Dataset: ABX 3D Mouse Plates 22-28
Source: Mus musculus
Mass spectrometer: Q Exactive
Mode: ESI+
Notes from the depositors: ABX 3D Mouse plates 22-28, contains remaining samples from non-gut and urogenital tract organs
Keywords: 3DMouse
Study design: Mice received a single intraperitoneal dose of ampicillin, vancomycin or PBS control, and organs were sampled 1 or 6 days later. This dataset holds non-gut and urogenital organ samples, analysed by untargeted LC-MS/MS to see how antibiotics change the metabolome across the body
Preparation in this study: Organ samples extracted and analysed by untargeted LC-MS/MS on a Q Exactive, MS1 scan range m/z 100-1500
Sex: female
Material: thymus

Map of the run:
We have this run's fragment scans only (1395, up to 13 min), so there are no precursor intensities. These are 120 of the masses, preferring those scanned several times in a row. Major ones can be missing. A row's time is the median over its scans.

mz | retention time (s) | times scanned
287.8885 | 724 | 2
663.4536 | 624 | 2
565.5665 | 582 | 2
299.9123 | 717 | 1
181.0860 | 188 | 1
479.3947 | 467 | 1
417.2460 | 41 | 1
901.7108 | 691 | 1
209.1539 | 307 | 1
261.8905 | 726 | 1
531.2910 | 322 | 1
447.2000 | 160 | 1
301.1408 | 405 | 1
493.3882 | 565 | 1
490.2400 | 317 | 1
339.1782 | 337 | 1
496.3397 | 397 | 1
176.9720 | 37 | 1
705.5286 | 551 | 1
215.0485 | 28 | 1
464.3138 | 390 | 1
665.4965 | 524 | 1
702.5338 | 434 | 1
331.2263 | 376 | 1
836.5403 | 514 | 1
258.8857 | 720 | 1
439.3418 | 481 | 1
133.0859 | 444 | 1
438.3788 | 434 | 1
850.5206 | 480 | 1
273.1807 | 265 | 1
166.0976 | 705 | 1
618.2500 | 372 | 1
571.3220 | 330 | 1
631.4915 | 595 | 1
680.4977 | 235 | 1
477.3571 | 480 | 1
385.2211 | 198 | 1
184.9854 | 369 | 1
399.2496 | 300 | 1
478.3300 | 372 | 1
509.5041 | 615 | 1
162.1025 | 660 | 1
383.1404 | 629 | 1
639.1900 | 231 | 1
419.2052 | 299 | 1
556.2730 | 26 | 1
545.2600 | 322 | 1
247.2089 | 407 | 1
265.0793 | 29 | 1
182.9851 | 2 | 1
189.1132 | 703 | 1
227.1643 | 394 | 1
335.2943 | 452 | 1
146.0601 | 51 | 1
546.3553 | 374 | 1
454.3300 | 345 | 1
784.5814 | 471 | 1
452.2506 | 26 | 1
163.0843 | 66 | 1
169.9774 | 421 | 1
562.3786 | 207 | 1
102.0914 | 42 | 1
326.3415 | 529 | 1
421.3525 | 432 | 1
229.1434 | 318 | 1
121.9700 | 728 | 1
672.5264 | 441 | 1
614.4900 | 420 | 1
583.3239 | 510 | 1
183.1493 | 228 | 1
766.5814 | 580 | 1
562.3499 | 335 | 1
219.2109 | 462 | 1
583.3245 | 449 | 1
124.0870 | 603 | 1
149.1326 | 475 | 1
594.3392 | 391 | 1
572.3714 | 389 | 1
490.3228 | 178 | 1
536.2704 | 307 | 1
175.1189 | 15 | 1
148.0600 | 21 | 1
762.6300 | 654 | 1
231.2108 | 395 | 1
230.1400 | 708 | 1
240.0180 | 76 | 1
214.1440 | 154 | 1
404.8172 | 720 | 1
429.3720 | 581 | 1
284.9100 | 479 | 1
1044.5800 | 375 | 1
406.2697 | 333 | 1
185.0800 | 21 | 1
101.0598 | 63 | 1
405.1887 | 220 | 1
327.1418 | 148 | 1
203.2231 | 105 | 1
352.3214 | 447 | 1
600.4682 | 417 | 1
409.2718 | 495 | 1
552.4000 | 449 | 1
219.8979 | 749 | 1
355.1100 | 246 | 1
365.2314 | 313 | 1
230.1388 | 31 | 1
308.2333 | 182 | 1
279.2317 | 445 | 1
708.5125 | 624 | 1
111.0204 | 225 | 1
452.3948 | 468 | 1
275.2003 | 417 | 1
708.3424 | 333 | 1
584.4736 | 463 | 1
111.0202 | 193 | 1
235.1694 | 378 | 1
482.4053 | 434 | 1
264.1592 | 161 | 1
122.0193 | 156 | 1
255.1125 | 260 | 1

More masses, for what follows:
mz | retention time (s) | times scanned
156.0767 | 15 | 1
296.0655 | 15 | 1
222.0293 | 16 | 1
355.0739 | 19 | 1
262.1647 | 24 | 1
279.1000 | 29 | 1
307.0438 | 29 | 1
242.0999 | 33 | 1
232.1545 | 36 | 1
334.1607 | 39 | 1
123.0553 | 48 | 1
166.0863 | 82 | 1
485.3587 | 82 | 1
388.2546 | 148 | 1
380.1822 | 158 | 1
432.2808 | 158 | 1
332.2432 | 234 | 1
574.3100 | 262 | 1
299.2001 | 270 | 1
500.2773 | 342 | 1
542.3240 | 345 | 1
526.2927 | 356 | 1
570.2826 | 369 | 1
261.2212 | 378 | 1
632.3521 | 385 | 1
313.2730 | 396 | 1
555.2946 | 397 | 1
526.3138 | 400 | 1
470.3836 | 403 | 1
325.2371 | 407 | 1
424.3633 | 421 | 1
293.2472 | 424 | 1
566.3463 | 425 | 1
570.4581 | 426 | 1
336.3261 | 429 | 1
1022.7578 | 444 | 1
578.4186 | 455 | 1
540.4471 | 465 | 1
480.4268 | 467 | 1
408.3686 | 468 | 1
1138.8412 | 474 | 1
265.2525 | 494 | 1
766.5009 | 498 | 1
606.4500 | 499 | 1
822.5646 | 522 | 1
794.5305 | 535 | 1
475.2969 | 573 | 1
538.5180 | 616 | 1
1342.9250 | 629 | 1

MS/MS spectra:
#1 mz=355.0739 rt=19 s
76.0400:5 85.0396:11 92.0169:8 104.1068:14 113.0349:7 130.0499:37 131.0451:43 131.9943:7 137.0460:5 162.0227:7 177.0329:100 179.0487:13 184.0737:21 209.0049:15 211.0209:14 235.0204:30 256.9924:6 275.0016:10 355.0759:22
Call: [M+H]+ of C10H18N4O6S2; probably Cys-Gly disulfide, NC(CSSCC(N)C(=O)NCC(=O)O)C(=O)NCC(=O)O or a near isomer. Class: Carboxylic acids and derivatives.
Assigned peaks: m/z 76.0400 C2H6NO2+; m/z 85.0396 C3H5N2O+; m/z 92.0169 C2H6NOS+; m/z 104.1068 C5H14NO+; m/z 113.0349 C4H5N2O2+; m/z 130.0499 C5H8NO3+; m/z 131.0451 C4H7N2O3+; m/z 131.9943 C4H6NS2+; m/z 162.0227 C5H8NO3S+; m/z 177.0329 C5H9N2O3S+; m/z 179.0487 C5H11N2O3S+; m/z 209.0049 C5H9N2O3S2+; m/z 211.0209 C5H11N2O3S2+; m/z 235.0204 C7H11N2O3S2+; m/z 355.0759 C10H19N4O6S2+ (precursor)

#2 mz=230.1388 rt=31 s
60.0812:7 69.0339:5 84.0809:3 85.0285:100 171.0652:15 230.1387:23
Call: Level 3: CAR 4:1 | C11H19NO4 | [M+H]+. The chain is known only by its carbons and double bonds.
Assigned peaks: m/z 60.0812 C3H10N+; m/z 69.0339 C4H5O+; m/z 85.0285 C4H5O2+; m/z 171.0652 C8H11O4+ (C3H9N lost); m/z 230.1387 C11H20NO4+ (precursor)

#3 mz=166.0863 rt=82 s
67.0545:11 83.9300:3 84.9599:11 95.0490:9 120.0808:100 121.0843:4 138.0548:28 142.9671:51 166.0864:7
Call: [M+H]+ of C9H11NO2; best candidate, uncertain: Phenylalanine, NC(Cc1ccccc1)C(=O)O.
Structure candidates for C9H11NO2 [M+H]+, most likely first: Phenylalanine, NC(Cc1ccccc1)C(=O)O 0.69; 2-amino-2-cyclohepta-2,4,6-trien-1-ylacetic acid, NC(C(=O)O)C1C=CC=CC=C1 0.04; none of these 0.27
Assigned peaks: m/z 67.0545 C5H7+ (C4H5NO2 lost); m/z 95.0490 C6H7O+ (C3H5NO lost); m/z 120.0808 C8H10N+ (CH2O2 lost); m/z 138.0548 C7H8NO2+ (C2H4 lost); m/z 166.0864 C9H12NO2+ (precursor)

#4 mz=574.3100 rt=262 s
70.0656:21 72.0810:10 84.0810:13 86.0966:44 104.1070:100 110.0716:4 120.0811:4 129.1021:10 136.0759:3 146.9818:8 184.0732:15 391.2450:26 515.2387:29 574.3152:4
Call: Tentatively the lipid LPC 18:2;O2 (C26H50NO9P, [M+Na]+).
Assigned peaks: m/z 70.0656 C4H8N+; m/z 72.0810 C4H10N+; m/z 84.0810 C5H10N+; m/z 86.0966 C5H12N+; m/z 104.1070 C5H14NO+; m/z 146.9818 C2H5NaO4P+; m/z 391.2450 C21H36NaO5+; m/z 515.2387 C23H41NaO9P+ (C3H9N lost); m/z 574.3152 C26H50NNaO9P+ (precursor)

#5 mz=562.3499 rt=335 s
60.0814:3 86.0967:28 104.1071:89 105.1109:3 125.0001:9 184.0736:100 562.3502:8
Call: Probably PC 20:2, C28H52NO8P, as [M+H]+.
Assigned peaks: m/z 86.0967 C5H12N+; m/z 104.1071 C5H14NO+; m/z 125.0001 C2H6O4P+; m/z 184.0736 C5H15NO4P+; m/z 562.3502 C28H53NO8P+ (precursor)

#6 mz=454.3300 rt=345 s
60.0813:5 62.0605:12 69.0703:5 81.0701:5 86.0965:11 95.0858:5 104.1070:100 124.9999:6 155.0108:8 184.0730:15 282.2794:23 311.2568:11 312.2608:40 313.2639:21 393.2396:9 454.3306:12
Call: Tentatively the lipid LPC O-14:0 (C22H48NO6P, [M+H]+).
Assigned peaks: m/z 60.0813 C3H10N+; m/z 62.0605 C2H8NO+; m/z 69.0703 C5H9+; m/z 81.0701 C6H9+; m/z 86.0965 C5H12N+; m/z 95.0858 C7H11+; m/z 104.1070 C5H14NO+; m/z 124.9999 C2H6O4P+; m/z 155.0108 C3H8O5P+; m/z 184.0730 C5H15NO4P+; m/z 282.2794 C18H36NO+; m/z 454.3306 C22H49NO6P+ (precursor)

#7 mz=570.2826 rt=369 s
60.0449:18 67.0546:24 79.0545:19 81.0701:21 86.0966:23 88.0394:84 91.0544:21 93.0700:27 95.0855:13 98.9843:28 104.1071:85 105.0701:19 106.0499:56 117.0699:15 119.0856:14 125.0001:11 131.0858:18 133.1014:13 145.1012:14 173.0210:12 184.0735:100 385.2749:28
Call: Tentatively the lipid LPS 22:6 (C28H44NO9P, [M+H]+).
Assigned peaks: m/z 60.0449 C2H6NO+; m/z 67.0546 C5H7+; m/z 79.0545 C6H7+; m/z 81.0701 C6H9+; m/z 86.0966 C5H12N+; m/z 88.0394 C3H6NO2+; m/z 91.0544 C7H7+; m/z 93.0700 C7H9+; m/z 95.0855 C7H11+; m/z 98.9843 H4O4P+; m/z 104.1071 C5H14NO+; m/z 105.0701 C8H9+; m/z 106.0499 C3H8NO3+; m/z 117.0699 C9H9+; m/z 119.0856 C9H11+; m/z 125.0001 C2H6O4P+; m/z 131.0858 C10H11+; m/z 133.1014 C10H13+; m/z 145.1012 C11H13+; m/z 173.0210 C3H10O6P+; m/z 184.0735 C5H15NO4P+; m/z 385.2749 C25H37O3+

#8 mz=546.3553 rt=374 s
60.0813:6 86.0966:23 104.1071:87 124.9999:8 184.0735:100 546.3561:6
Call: lysophosphatidylcholine; LPC 20:3; C28H52NO7P; [M+H]+. The chain is known only by its carbons and double bonds.
Assigned peaks: m/z 60.0813 C3H10N+; m/z 86.0966 C5H12N+; m/z 104.1071 C5H14NO+; m/z 124.9999 C2H6O4P+; m/z 184.0735 C5H15NO4P+; m/z 546.3561 C28H53NO7P+ (precursor)

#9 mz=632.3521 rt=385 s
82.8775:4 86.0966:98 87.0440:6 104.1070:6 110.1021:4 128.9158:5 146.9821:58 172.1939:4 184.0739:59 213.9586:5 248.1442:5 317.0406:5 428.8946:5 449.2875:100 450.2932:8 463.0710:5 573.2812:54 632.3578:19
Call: [M+Na]+ of C29H56NO10P. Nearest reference: PC 21:1;O2; the fit is partial. (phosphatidylcholine).
Assigned peaks: m/z 86.0966 C5H12N+; m/z 87.0440 C4H7O2+; m/z 104.1070 C5H14NO+; m/z 146.9821 C2H5NaO4P+; m/z 317.0406 C10H15NaO8P+; m/z 449.2875 C24H42NaO6+; m/z 573.2812 C26H47NaO10P+ (C3H9N lost); m/z 632.3578 C29H56NNaO10P+ (precursor)

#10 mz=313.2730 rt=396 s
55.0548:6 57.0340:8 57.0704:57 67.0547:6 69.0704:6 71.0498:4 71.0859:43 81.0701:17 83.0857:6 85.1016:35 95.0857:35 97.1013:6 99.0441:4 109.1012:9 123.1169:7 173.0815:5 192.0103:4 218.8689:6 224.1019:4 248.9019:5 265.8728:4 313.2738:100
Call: Probably MG 16:0, C19H38O4, as [M+H-H2O]+.
Assigned peaks: m/z 55.0548 C4H7+; m/z 57.0340 C3H5O+; m/z 57.0704 C4H9+; m/z 67.0547 C5H7+; m/z 69.0704 C5H9+; m/z 71.0498 C4H7O+; m/z 71.0859 C5H11+; m/z 81.0701 C6H9+; m/z 83.0857 C6H11+; m/z 85.1016 C6H13+; m/z 95.0857 C7H11+; m/z 97.1013 C7H13+; m/z 99.0441 C5H7O2+; m/z 109.1012 C8H13+; m/z 123.1169 C9H15+; m/z 313.2738 C19H37O3+ (precursor)

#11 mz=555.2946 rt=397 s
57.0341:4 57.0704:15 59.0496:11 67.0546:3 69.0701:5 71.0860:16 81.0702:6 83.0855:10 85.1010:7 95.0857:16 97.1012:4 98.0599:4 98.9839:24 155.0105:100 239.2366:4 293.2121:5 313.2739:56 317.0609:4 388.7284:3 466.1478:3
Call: Probably LPI 16:0, C25H49O12P, as [M+H-H2O]+.
Assigned peaks: m/z 57.0704 C4H9+; m/z 59.0496 C3H7O+; m/z 69.0701 C5H9+; m/z 71.0860 C5H11+; m/z 81.0702 C6H9+; m/z 83.0855 C6H11+; m/z 85.1010 C6H13+; m/z 95.0857 C7H11+; m/z 98.9839 H4O4P+; m/z 155.0105 C3H8O5P+; m/z 239.2366 C16H31O+; m/z 293.2121 C18H29O3+; m/z 313.2739 C19H37O3+

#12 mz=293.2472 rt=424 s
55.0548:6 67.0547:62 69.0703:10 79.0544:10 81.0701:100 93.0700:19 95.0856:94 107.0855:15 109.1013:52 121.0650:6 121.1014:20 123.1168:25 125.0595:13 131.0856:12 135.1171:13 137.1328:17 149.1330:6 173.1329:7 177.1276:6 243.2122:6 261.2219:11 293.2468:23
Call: Tentatively the lipid FA 18:3 methyl ester (C19H32O2, [M+H]+).
Assigned peaks: m/z 55.0548 C4H7+; m/z 67.0547 C5H7+; m/z 69.0703 C5H9+; m/z 79.0544 C6H7+; m/z 81.0701 C6H9+; m/z 93.0700 C7H9+; m/z 95.0856 C7H11+; m/z 107.0855 C8H11+; m/z 109.1013 C8H13+; m/z 121.0650 C8H9O+; m/z 121.1014 C9H13+; m/z 123.1168 C9H15+; m/z 125.0595 C7H9O2+; m/z 131.0856 C10H11+; m/z 135.1171 C10H15+; m/z 137.1328 C10H17+; m/z 149.1330 C11H17+; m/z 177.1276 C12H17O+; m/z 261.2219 C18H29O+ (CH4O lost); m/z 293.2468 C19H33O2+ (precursor)

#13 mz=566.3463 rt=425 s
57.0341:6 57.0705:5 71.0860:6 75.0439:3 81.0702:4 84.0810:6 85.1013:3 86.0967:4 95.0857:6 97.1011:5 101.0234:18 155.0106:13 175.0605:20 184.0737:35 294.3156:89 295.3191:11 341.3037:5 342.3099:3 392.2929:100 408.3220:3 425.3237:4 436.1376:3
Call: Tentatively the lipid PE O-22:2;O2 (C27H52NO9P, [M+H]+).
Assigned peaks: m/z 57.0341 C3H5O+; m/z 57.0705 C4H9+; m/z 71.0860 C5H11+; m/z 81.0702 C6H9+; m/z 84.0810 C5H10N+; m/z 86.0967 C5H12N+; m/z 95.0857 C7H11+; m/z 97.1011 C7H13+; m/z 101.0234 C4H5O3+; m/z 155.0106 C3H8O5P+; m/z 175.0605 C7H11O5+; m/z 184.0737 C5H15NO4P+; m/z 294.3156 C20H40N+; m/z 392.2929 C20H43NO4P+

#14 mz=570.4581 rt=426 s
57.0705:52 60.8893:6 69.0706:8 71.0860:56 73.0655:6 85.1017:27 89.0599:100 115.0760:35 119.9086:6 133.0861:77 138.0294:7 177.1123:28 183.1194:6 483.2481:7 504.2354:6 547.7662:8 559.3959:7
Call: Tentatively CCCCCCCCCCCCCOCCOCCOCCOCCOCCOCCOCCOCCO or a related isomer (C29H60O9, [M+NH4]+).
Assigned peaks: m/z 57.0705 C4H9+; m/z 69.0706 C5H9+; m/z 71.0860 C5H11+; m/z 73.0655 C4H9O+; m/z 85.1017 C6H13+; m/z 89.0599 C4H9O2+; m/z 115.0760 C6H11O2+; m/z 133.0861 C6H13O3+; m/z 177.1123 C8H17O4+

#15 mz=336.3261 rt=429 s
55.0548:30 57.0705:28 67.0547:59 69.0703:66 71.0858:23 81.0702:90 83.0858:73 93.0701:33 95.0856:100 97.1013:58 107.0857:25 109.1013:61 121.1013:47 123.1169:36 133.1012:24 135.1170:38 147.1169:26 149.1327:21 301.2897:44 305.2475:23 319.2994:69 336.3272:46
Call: Tentatively the lipid FA 22:2 amide (C22H41NO, [M+H]+).
Assigned peaks: m/z 55.0548 C4H7+; m/z 57.0705 C4H9+; m/z 67.0547 C5H7+; m/z 69.0703 C5H9+; m/z 71.0858 C5H11+; m/z 81.0702 C6H9+; m/z 83.0858 C6H11+; m/z 93.0701 C7H9+; m/z 95.0856 C7H11+; m/z 97.1013 C7H13+; m/z 107.0857 C8H11+; m/z 109.1013 C8H13+; m/z 121.1013 C9H13+; m/z 123.1169 C9H15+; m/z 133.1012 C10H13+; m/z 135.1170 C10H15+; m/z 147.1169 C11H15+; m/z 149.1327 C11H17+; m/z 301.2897 C22H37+ (H2O + NH3 lost); m/z 319.2994 C22H39O+ (NH3 lost); m/z 336.3272 C22H42NO+ (precursor)

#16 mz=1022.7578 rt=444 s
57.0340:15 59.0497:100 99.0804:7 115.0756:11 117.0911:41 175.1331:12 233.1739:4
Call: [M+NH4]+ of C51H104O18; best candidate, uncertain: CC(O)COC(C)COC(C)COC(C)COC(C)COC(C)COC(C)COC(C)COC(C)COC(C)COC(C)COC(C)COC(C)COC(C)COC(C)COC(C)COC(C)CO.
Structure candidates for C51H104O18 [M+NH4]+, most likely first: CC(O)COC(C)COC(C)COC(C)COC(C)COC(C)COC(C)COC(C)COC(C)COC(C)COC(C)COC(C)COC(C)COC(C)COC(C)COC(C)COC(C)CO 0.68; none of these 0.32
Assigned peaks: m/z 57.0340 C3H5O+; m/z 59.0497 C3H7O+; m/z 99.0804 C6H11O+; m/z 115.0756 C6H11O2+; m/z 117.0911 C6H13O2+; m/z 175.1331 C9H19O3+

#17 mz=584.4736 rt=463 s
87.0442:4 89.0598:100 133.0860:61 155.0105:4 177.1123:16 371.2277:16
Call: Tentatively CCCCCCCCCCCCCCOCCOCCOCCOCCOCCOCCOCCOCCO or a related isomer (C30H62O9, [M+NH4]+). Class: Organooxygen compounds.
Assigned peaks: m/z 89.0598 C4H9O2+; m/z 133.0860 C6H13O3+; m/z 177.1123 C8H17O4+; m/z 371.2277 C16H35O9+

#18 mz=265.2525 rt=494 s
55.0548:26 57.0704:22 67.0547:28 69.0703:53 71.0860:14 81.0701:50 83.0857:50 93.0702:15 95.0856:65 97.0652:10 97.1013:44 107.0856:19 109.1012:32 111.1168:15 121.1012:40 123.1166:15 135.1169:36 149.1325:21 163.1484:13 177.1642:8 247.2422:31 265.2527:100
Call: FA 18:1, C18H34O2, [M+H-H2O]+ (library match). Double-bond position and branching are not determined.
Assigned peaks: m/z 55.0548 C4H7+; m/z 57.0704 C4H9+; m/z 67.0547 C5H7+; m/z 69.0703 C5H9+; m/z 71.0860 C5H11+; m/z 81.0701 C6H9+; m/z 83.0857 C6H11+; m/z 93.0702 C7H9+; m/z 95.0856 C7H11+; m/z 97.0652 C6H9O+; m/z 97.1013 C7H13+; m/z 107.0856 C8H11+; m/z 109.1012 C8H13+; m/z 111.1168 C8H15+; m/z 121.1012 C9H13+; m/z 123.1166 C9H15+; m/z 135.1169 C10H15+; m/z 149.1325 C11H17+; m/z 163.1484 C12H19+; m/z 177.1642 C13H21+ (C5H12O lost); m/z 247.2422 C18H31+ (H2O lost); m/z 265.2527 C18H33O+ (precursor)

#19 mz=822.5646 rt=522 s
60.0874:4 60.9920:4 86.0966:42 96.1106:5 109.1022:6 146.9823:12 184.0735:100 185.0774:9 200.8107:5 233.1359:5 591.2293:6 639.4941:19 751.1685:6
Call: Tentatively the lipid PC 38:6;O (C46H80NO9P, [M+H]+). A better scan would help confirm this.
Assigned peaks: m/z 60.9920 CHO3+; m/z 86.0966 C5H12N+; m/z 109.1022 C8H13+; m/z 184.0735 C5H15NO4P+

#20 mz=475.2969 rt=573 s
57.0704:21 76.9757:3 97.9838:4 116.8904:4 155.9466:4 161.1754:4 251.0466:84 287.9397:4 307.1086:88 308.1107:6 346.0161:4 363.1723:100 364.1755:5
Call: [M+H]+ of C28H43O4P; best candidate, uncertain: bis(2,4-ditert-butylphenyl) hydrogen phosphate, CC(C)(C)c1ccc(OP(=O)(O)Oc2ccc(C(C)(C)C)cc2C(C)(C)C)c(C(C)(C)C)c1. Class: Organic phosphoric acids and derivatives.
Structure candidates for C28H43O4P [M+H]+, most likely first: bis(2,4-ditert-butylphenyl) hydrogen phosphate, CC(C)(C)c1ccc(OP(=O)(O)Oc2ccc(C(C)(C)C)cc2C(C)(C)C)c(C(C)(C)C)c1 0.57; none of these 0.43
Assigned peaks: m/z 57.0704 C4H9+; m/z 251.0466 C12H12O4P+; m/z 307.1086 C16H20O4P+; m/z 363.1723 C20H28O4P+

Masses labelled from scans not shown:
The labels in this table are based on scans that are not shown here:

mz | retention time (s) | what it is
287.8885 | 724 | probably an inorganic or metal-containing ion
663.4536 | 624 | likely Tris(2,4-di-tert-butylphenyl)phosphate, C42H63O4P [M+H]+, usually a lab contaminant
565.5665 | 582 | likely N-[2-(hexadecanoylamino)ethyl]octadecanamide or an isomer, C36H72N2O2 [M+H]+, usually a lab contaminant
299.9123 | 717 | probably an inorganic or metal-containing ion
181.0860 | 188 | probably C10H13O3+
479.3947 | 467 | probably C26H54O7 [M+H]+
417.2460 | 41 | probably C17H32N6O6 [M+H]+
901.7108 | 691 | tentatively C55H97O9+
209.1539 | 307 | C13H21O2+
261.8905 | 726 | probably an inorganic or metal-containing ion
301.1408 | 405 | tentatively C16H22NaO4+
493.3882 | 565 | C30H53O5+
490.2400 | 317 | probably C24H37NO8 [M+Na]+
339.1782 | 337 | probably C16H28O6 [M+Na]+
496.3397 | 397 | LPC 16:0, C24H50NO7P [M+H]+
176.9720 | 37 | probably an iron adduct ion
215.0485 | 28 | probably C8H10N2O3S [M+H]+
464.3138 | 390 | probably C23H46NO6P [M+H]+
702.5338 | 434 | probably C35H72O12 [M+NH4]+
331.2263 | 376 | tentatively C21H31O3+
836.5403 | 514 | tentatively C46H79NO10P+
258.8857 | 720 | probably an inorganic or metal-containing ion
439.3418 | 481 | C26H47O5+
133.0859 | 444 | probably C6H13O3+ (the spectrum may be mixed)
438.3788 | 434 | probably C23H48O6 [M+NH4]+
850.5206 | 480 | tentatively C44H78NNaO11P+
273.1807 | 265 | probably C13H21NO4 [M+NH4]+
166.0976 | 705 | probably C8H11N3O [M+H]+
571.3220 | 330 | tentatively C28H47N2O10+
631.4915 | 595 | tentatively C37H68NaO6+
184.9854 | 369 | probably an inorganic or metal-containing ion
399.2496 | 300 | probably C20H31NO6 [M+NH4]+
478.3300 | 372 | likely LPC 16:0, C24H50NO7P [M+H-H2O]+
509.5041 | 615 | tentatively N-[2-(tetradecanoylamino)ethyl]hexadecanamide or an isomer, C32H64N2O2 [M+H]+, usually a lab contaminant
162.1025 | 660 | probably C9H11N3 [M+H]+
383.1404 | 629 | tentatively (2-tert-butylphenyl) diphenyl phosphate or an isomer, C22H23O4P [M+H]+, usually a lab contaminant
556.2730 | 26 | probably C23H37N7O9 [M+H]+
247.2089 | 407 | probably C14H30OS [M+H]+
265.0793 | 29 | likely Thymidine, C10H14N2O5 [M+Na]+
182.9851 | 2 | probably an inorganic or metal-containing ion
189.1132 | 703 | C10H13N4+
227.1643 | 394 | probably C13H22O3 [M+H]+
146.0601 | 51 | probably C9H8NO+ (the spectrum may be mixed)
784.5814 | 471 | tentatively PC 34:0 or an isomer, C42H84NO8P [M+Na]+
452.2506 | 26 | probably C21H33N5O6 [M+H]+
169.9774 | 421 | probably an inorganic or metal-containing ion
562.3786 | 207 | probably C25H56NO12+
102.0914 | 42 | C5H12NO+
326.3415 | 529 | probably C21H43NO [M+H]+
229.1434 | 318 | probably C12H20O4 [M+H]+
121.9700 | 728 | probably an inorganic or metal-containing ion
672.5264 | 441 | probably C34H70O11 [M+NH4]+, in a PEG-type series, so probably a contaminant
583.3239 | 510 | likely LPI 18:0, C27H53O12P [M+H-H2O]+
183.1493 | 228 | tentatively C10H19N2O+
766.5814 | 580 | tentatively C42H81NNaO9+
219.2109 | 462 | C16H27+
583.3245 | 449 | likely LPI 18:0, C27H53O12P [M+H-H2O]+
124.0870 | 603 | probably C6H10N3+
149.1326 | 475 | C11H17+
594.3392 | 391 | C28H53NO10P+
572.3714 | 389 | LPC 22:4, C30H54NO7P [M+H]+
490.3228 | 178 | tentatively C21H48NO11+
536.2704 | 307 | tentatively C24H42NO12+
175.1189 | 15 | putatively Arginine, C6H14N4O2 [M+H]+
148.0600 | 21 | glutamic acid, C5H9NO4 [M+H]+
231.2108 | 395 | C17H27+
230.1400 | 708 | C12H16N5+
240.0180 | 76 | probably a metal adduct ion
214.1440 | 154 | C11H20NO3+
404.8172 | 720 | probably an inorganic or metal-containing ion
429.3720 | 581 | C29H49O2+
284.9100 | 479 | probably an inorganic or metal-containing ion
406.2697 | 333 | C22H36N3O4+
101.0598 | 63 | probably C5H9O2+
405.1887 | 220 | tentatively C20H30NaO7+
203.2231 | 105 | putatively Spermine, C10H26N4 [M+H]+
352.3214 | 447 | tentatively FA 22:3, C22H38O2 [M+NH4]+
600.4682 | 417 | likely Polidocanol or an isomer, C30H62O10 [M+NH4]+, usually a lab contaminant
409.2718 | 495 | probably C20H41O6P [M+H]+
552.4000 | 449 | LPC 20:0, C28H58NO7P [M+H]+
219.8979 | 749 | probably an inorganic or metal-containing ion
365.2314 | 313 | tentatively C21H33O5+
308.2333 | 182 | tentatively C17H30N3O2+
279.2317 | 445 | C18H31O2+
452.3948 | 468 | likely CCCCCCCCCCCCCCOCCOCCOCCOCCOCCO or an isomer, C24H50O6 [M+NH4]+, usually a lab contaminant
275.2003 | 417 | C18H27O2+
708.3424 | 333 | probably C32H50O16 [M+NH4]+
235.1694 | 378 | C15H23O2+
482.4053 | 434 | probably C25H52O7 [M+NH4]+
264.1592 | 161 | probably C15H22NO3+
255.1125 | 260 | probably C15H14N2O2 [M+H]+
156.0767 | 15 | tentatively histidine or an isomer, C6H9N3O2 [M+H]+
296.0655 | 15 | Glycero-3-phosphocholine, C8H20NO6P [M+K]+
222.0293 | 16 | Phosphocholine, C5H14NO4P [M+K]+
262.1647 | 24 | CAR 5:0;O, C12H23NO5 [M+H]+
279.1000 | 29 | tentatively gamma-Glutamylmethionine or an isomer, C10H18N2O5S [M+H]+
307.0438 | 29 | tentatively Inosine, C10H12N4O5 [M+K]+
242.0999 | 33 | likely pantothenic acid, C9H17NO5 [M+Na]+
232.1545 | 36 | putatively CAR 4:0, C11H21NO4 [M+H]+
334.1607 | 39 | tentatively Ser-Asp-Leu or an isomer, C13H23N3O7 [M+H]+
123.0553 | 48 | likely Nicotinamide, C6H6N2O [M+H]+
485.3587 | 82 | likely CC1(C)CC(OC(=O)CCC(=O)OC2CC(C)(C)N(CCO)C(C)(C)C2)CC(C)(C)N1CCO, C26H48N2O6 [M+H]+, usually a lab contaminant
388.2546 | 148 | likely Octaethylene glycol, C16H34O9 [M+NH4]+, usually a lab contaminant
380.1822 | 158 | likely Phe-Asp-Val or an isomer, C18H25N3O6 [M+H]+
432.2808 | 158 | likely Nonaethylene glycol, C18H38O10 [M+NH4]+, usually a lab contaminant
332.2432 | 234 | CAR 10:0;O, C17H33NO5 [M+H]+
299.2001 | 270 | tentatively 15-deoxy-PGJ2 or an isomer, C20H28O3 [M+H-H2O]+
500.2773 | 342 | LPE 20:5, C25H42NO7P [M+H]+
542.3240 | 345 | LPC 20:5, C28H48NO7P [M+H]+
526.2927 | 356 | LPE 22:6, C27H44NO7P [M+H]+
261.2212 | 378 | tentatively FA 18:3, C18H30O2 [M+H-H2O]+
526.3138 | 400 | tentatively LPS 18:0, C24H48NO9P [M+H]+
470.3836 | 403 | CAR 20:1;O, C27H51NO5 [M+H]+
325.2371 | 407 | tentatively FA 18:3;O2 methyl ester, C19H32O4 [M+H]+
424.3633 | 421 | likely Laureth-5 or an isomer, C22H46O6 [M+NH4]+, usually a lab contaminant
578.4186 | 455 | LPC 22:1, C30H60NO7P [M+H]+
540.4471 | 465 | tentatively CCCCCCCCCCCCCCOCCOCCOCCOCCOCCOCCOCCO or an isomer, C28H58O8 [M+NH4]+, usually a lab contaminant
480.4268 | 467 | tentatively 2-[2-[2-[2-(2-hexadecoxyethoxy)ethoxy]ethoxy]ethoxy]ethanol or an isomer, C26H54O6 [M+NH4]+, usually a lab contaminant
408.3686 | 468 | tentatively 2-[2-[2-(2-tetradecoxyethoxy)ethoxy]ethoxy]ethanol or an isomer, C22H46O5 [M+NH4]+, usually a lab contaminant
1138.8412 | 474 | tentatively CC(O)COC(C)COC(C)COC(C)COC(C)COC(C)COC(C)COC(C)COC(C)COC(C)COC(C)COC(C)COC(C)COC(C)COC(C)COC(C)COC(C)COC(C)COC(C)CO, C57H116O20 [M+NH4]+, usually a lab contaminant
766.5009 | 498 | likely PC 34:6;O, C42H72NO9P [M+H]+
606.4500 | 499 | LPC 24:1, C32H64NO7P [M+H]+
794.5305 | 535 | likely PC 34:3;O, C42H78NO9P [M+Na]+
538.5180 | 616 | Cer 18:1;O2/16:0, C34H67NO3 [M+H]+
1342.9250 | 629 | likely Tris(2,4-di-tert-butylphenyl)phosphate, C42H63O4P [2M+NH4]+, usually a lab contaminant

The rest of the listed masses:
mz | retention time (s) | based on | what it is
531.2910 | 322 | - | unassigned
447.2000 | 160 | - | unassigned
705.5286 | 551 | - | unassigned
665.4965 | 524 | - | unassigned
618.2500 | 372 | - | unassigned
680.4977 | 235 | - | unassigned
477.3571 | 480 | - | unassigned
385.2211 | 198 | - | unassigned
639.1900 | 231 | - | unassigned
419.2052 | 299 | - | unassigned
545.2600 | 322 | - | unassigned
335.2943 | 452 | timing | probably [M+H]+ of the molecule that gives 352.3214 (tentatively FA 22:3)
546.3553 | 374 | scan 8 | LPC 20:3, C28H52NO7P [M+H]+
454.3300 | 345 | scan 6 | tentatively LPC O-14:0, C22H48NO6P [M+H]+
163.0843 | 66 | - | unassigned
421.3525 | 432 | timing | probably [M+H]+ of the molecule that gives 438.3788 (C23H48O6)
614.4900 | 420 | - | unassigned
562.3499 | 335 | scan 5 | likely PC 20:2, C28H52NO8P [M+H]+
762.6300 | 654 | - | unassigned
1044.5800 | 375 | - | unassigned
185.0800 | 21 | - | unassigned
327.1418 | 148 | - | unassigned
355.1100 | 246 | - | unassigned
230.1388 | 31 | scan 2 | CAR 4:1, C11H19NO4 [M+H]+
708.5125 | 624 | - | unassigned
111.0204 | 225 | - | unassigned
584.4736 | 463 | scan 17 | tentatively CCCCCCCCCCCCCCOCCOCCOCCOCCOCCOCCOCCOCCO or an isomer, C30H62O9 [M+NH4]+, usually a lab contaminant
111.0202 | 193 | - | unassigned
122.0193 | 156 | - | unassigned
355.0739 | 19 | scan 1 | likely Cys-Gly disulfide or an isomer, C10H18N4O6S2 [M+H]+
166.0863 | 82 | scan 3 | tentatively Phenylalanine, C9H11NO2 [M+H]+
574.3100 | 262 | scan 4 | tentatively LPC 18:2;O2, C26H50NO9P [M+Na]+
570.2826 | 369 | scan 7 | tentatively LPS 22:6, C28H44NO9P [M+H]+
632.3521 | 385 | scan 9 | tentatively PC 21:1;O2 or an isomer, C29H56NO10P [M+Na]+
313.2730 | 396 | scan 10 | likely MG 16:0, C19H38O4 [M+H-H2O]+
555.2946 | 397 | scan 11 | likely LPI 16:0, C25H49O12P [M+H-H2O]+
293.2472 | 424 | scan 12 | tentatively FA 18:3 methyl ester, C19H32O2 [M+H]+
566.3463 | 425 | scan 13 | tentatively PE O-22:2;O2, C27H52NO9P [M+H]+
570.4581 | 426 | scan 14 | tentatively CCCCCCCCCCCCCOCCOCCOCCOCCOCCOCCOCCOCCO or an isomer, C29H60O9 [M+NH4]+, usually a lab contaminant
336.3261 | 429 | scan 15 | tentatively FA 22:2 amide, C22H41NO [M+H]+, usually a lab contaminant
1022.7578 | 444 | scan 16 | tentatively CC(O)COC(C)COC(C)COC(C)COC(C)COC(C)COC(C)COC(C)COC(C)COC(C)COC(C)COC(C)COC(C)COC(C)COC(C)COC(C)COC(C)CO, C51H104O18 [M+NH4]+, usually a lab contaminant
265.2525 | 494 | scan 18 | putatively FA 18:1, C18H34O2 [M+H-H2O]+
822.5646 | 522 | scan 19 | tentatively PC 38:6;O, C46H80NO9P [M+H]+
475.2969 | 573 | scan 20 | tentatively bis(2,4-ditert-butylphenyl) hydrogen phosphate, C28H43O4P [M+H]+, usually a lab contaminant

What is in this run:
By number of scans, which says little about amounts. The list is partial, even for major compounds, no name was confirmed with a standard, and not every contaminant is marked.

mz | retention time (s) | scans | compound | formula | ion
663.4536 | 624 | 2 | likely Tris(2,4-di-tert-butylphenyl)phosphate, usually a lab contaminant | C42H63O4P | [M+H]+
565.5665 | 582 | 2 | likely N-[2-(hexadecanoylamino)ethyl]octadecanamide or an isomer, usually a lab contaminant | C36H72N2O2 | [M+H]+
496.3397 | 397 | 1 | LPC 16:0 | C24H50NO7P | [M+H]+
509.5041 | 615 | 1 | tentatively N-[2-(tetradecanoylamino)ethyl]hexadecanamide or an isomer, usually a lab contaminant | C32H64N2O2 | [M+H]+
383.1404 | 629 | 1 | tentatively (2-tert-butylphenyl) diphenyl phosphate or an isomer, usually a lab contaminant | C22H23O4P | [M+H]+
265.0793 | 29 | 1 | likely Thymidine | C10H14N2O5 | [M+Na]+
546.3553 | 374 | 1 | LPC 20:3 | C28H52NO7P | [M+H]+
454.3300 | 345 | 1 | tentatively LPC O-14:0 | C22H48NO6P | [M+H]+
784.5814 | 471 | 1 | tentatively PC 34:0 or an isomer | C42H84NO8P | [M+Na]+
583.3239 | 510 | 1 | likely LPI 18:0 | C27H53O12P | [M+H-H2O]+
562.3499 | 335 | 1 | likely PC 20:2 | C28H52NO8P | [M+H]+
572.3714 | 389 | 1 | LPC 22:4 | C30H54NO7P | [M+H]+
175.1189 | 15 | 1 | putatively Arginine | C6H14N4O2 | [M+H]+
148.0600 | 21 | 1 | glutamic acid | C5H9NO4 | [M+H]+
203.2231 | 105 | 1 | putatively Spermine | C10H26N4 | [M+H]+
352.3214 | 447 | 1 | tentatively FA 22:3 | C22H38O2 | [M+NH4]+
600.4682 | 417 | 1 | likely Polidocanol or an isomer, usually a lab contaminant | C30H62O10 | [M+NH4]+
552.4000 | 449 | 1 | LPC 20:0 | C28H58NO7P | [M+H]+
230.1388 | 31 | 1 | CAR 4:1 | C11H19NO4 | [M+H]+
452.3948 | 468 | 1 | likely CCCCCCCCCCCCCCOCCOCCOCCOCCOCCO or an isomer, usually a lab contaminant | C24H50O6 | [M+NH4]+
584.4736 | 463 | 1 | tentatively CCCCCCCCCCCCCCOCCOCCOCCOCCOCCOCCOCCOCCO or an isomer, usually a lab contaminant | C30H62O9 | [M+NH4]+
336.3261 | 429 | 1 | tentatively FA 22:2 amide, usually a lab contaminant | C22H41NO | [M+H]+
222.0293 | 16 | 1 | Phosphocholine | C5H14NO4P | [M+K]+
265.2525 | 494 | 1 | putatively FA 18:1 | C18H34O2 | [M+H-H2O]+
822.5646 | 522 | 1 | tentatively PC 38:6;O | C46H80NO9P | [M+H]+
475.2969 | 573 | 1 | tentatively bis(2,4-ditert-butylphenyl) hydrogen phosphate, usually a lab contaminant | C28H43O4P | [M+H]+
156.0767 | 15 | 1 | tentatively histidine or an isomer | C6H9N3O2 | [M+H]+
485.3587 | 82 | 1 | likely CC1(C)CC(OC(=O)CCC(=O)OC2CC(C)(C)N(CCO)C(C)(C)C2)CC(C)(C)N1CCO, usually a lab contaminant | C26H48N2O6 | [M+H]+
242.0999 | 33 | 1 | likely pantothenic acid | C9H17NO5 | [M+Na]+
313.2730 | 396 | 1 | likely MG 16:0 | C19H38O4 | [M+H-H2O]+
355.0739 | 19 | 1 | likely Cys-Gly disulfide or an isomer | C10H18N4O6S2 | [M+H]+
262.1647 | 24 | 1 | CAR 5:0;O | C12H23NO5 | [M+H]+
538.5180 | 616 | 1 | Cer 18:1;O2/16:0 | C34H67NO3 | [M+H]+
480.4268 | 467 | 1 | tentatively 2-[2-[2-[2-(2-hexadecoxyethoxy)ethoxy]ethoxy]ethoxy]ethanol or an isomer, usually a lab contaminant | C26H54O6 | [M+NH4]+
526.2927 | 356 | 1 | LPE 22:6 | C27H44NO7P | [M+H]+
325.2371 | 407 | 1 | tentatively FA 18:3;O2 methyl ester | C19H32O4 | [M+H]+
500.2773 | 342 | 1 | LPE 20:5 | C25H42NO7P | [M+H]+
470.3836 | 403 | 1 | CAR 20:1;O | C27H51NO5 | [M+H]+
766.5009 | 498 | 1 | likely PC 34:6;O | C42H72NO9P | [M+H]+
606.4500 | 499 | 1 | LPC 24:1 | C32H64NO7P | [M+H]+
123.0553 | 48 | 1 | likely Nicotinamide | C6H6N2O | [M+H]+
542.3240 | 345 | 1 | LPC 20:5 | C28H48NO7P | [M+H]+
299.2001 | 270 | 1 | tentatively 15-deoxy-PGJ2 or an isomer | C20H28O3 | [M+H-H2O]+
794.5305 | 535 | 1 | likely PC 34:3;O | C42H78NO9P | [M+Na]+
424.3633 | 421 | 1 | likely Laureth-5 or an isomer, usually a lab contaminant | C22H46O6 | [M+NH4]+
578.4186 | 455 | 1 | LPC 22:1 | C30H60NO7P | [M+H]+
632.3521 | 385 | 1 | tentatively PC 21:1;O2 or an isomer | C29H56NO10P | [M+Na]+
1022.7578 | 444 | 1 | tentatively CC(O)COC(C)COC(C)COC(C)COC(C)COC(C)COC(C)COC(C)COC(C)COC(C)COC(C)COC(C)COC(C)COC(C)COC(C)COC(C)COC(C)CO, usually a lab contaminant | C51H104O18 | [M+NH4]+
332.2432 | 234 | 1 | CAR 10:0;O | C17H33NO5 | [M+H]+
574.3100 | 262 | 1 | tentatively LPC 18:2;O2 | C26H50NO9P | [M+Na]+
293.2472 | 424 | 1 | tentatively FA 18:3 methyl ester | C19H32O2 | [M+H]+
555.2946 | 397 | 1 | likely LPI 16:0 | C25H49O12P | [M+H-H2O]+
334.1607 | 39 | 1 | tentatively Ser-Asp-Leu or an isomer | C13H23N3O7 | [M+H]+
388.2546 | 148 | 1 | likely Octaethylene glycol, usually a lab contaminant | C16H34O9 | [M+NH4]+
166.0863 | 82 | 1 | tentatively Phenylalanine | C9H11NO2 | [M+H]+
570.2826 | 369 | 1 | tentatively LPS 22:6 | C28H44NO9P | [M+H]+
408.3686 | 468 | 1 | tentatively 2-[2-[2-(2-tetradecoxyethoxy)ethoxy]ethoxy]ethanol or an isomer, usually a lab contaminant | C22H46O5 | [M+NH4]+
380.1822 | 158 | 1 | likely Phe-Asp-Val or an isomer | C18H25N3O6 | [M+H]+
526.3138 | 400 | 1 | tentatively LPS 18:0 | C24H48NO9P | [M+H]+
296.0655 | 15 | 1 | Glycero-3-phosphocholine | C8H20NO6P | [M+K]+
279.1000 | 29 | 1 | tentatively gamma-Glutamylmethionine or an isomer | C10H18N2O5S | [M+H]+
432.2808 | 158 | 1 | likely Nonaethylene glycol, usually a lab contaminant | C18H38O10 | [M+NH4]+
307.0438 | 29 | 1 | tentatively Inosine | C10H12N4O5 | [M+K]+
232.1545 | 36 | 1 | putatively CAR 4:0 | C11H21NO4 | [M+H]+
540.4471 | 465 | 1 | tentatively CCCCCCCCCCCCCCOCCOCCOCCOCCOCCOCCOCCO or an isomer, usually a lab contaminant | C28H58O8 | [M+NH4]+
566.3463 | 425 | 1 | tentatively PE O-22:2;O2 | C27H52NO9P | [M+H]+
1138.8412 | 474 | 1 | tentatively CC(O)COC(C)COC(C)COC(C)COC(C)COC(C)COC(C)COC(C)COC(C)COC(C)COC(C)COC(C)COC(C)COC(C)COC(C)COC(C)COC(C)COC(C)COC(C)CO, usually a lab contaminant | C57H116O20 | [M+NH4]+
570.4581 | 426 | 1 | tentatively CCCCCCCCCCCCCOCCOCCOCCOCCOCCOCCOCCOCCO or an isomer, usually a lab contaminant | C29H60O9 | [M+NH4]+
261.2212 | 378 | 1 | tentatively FA 18:3 | C18H30O2 | [M+H-H2O]+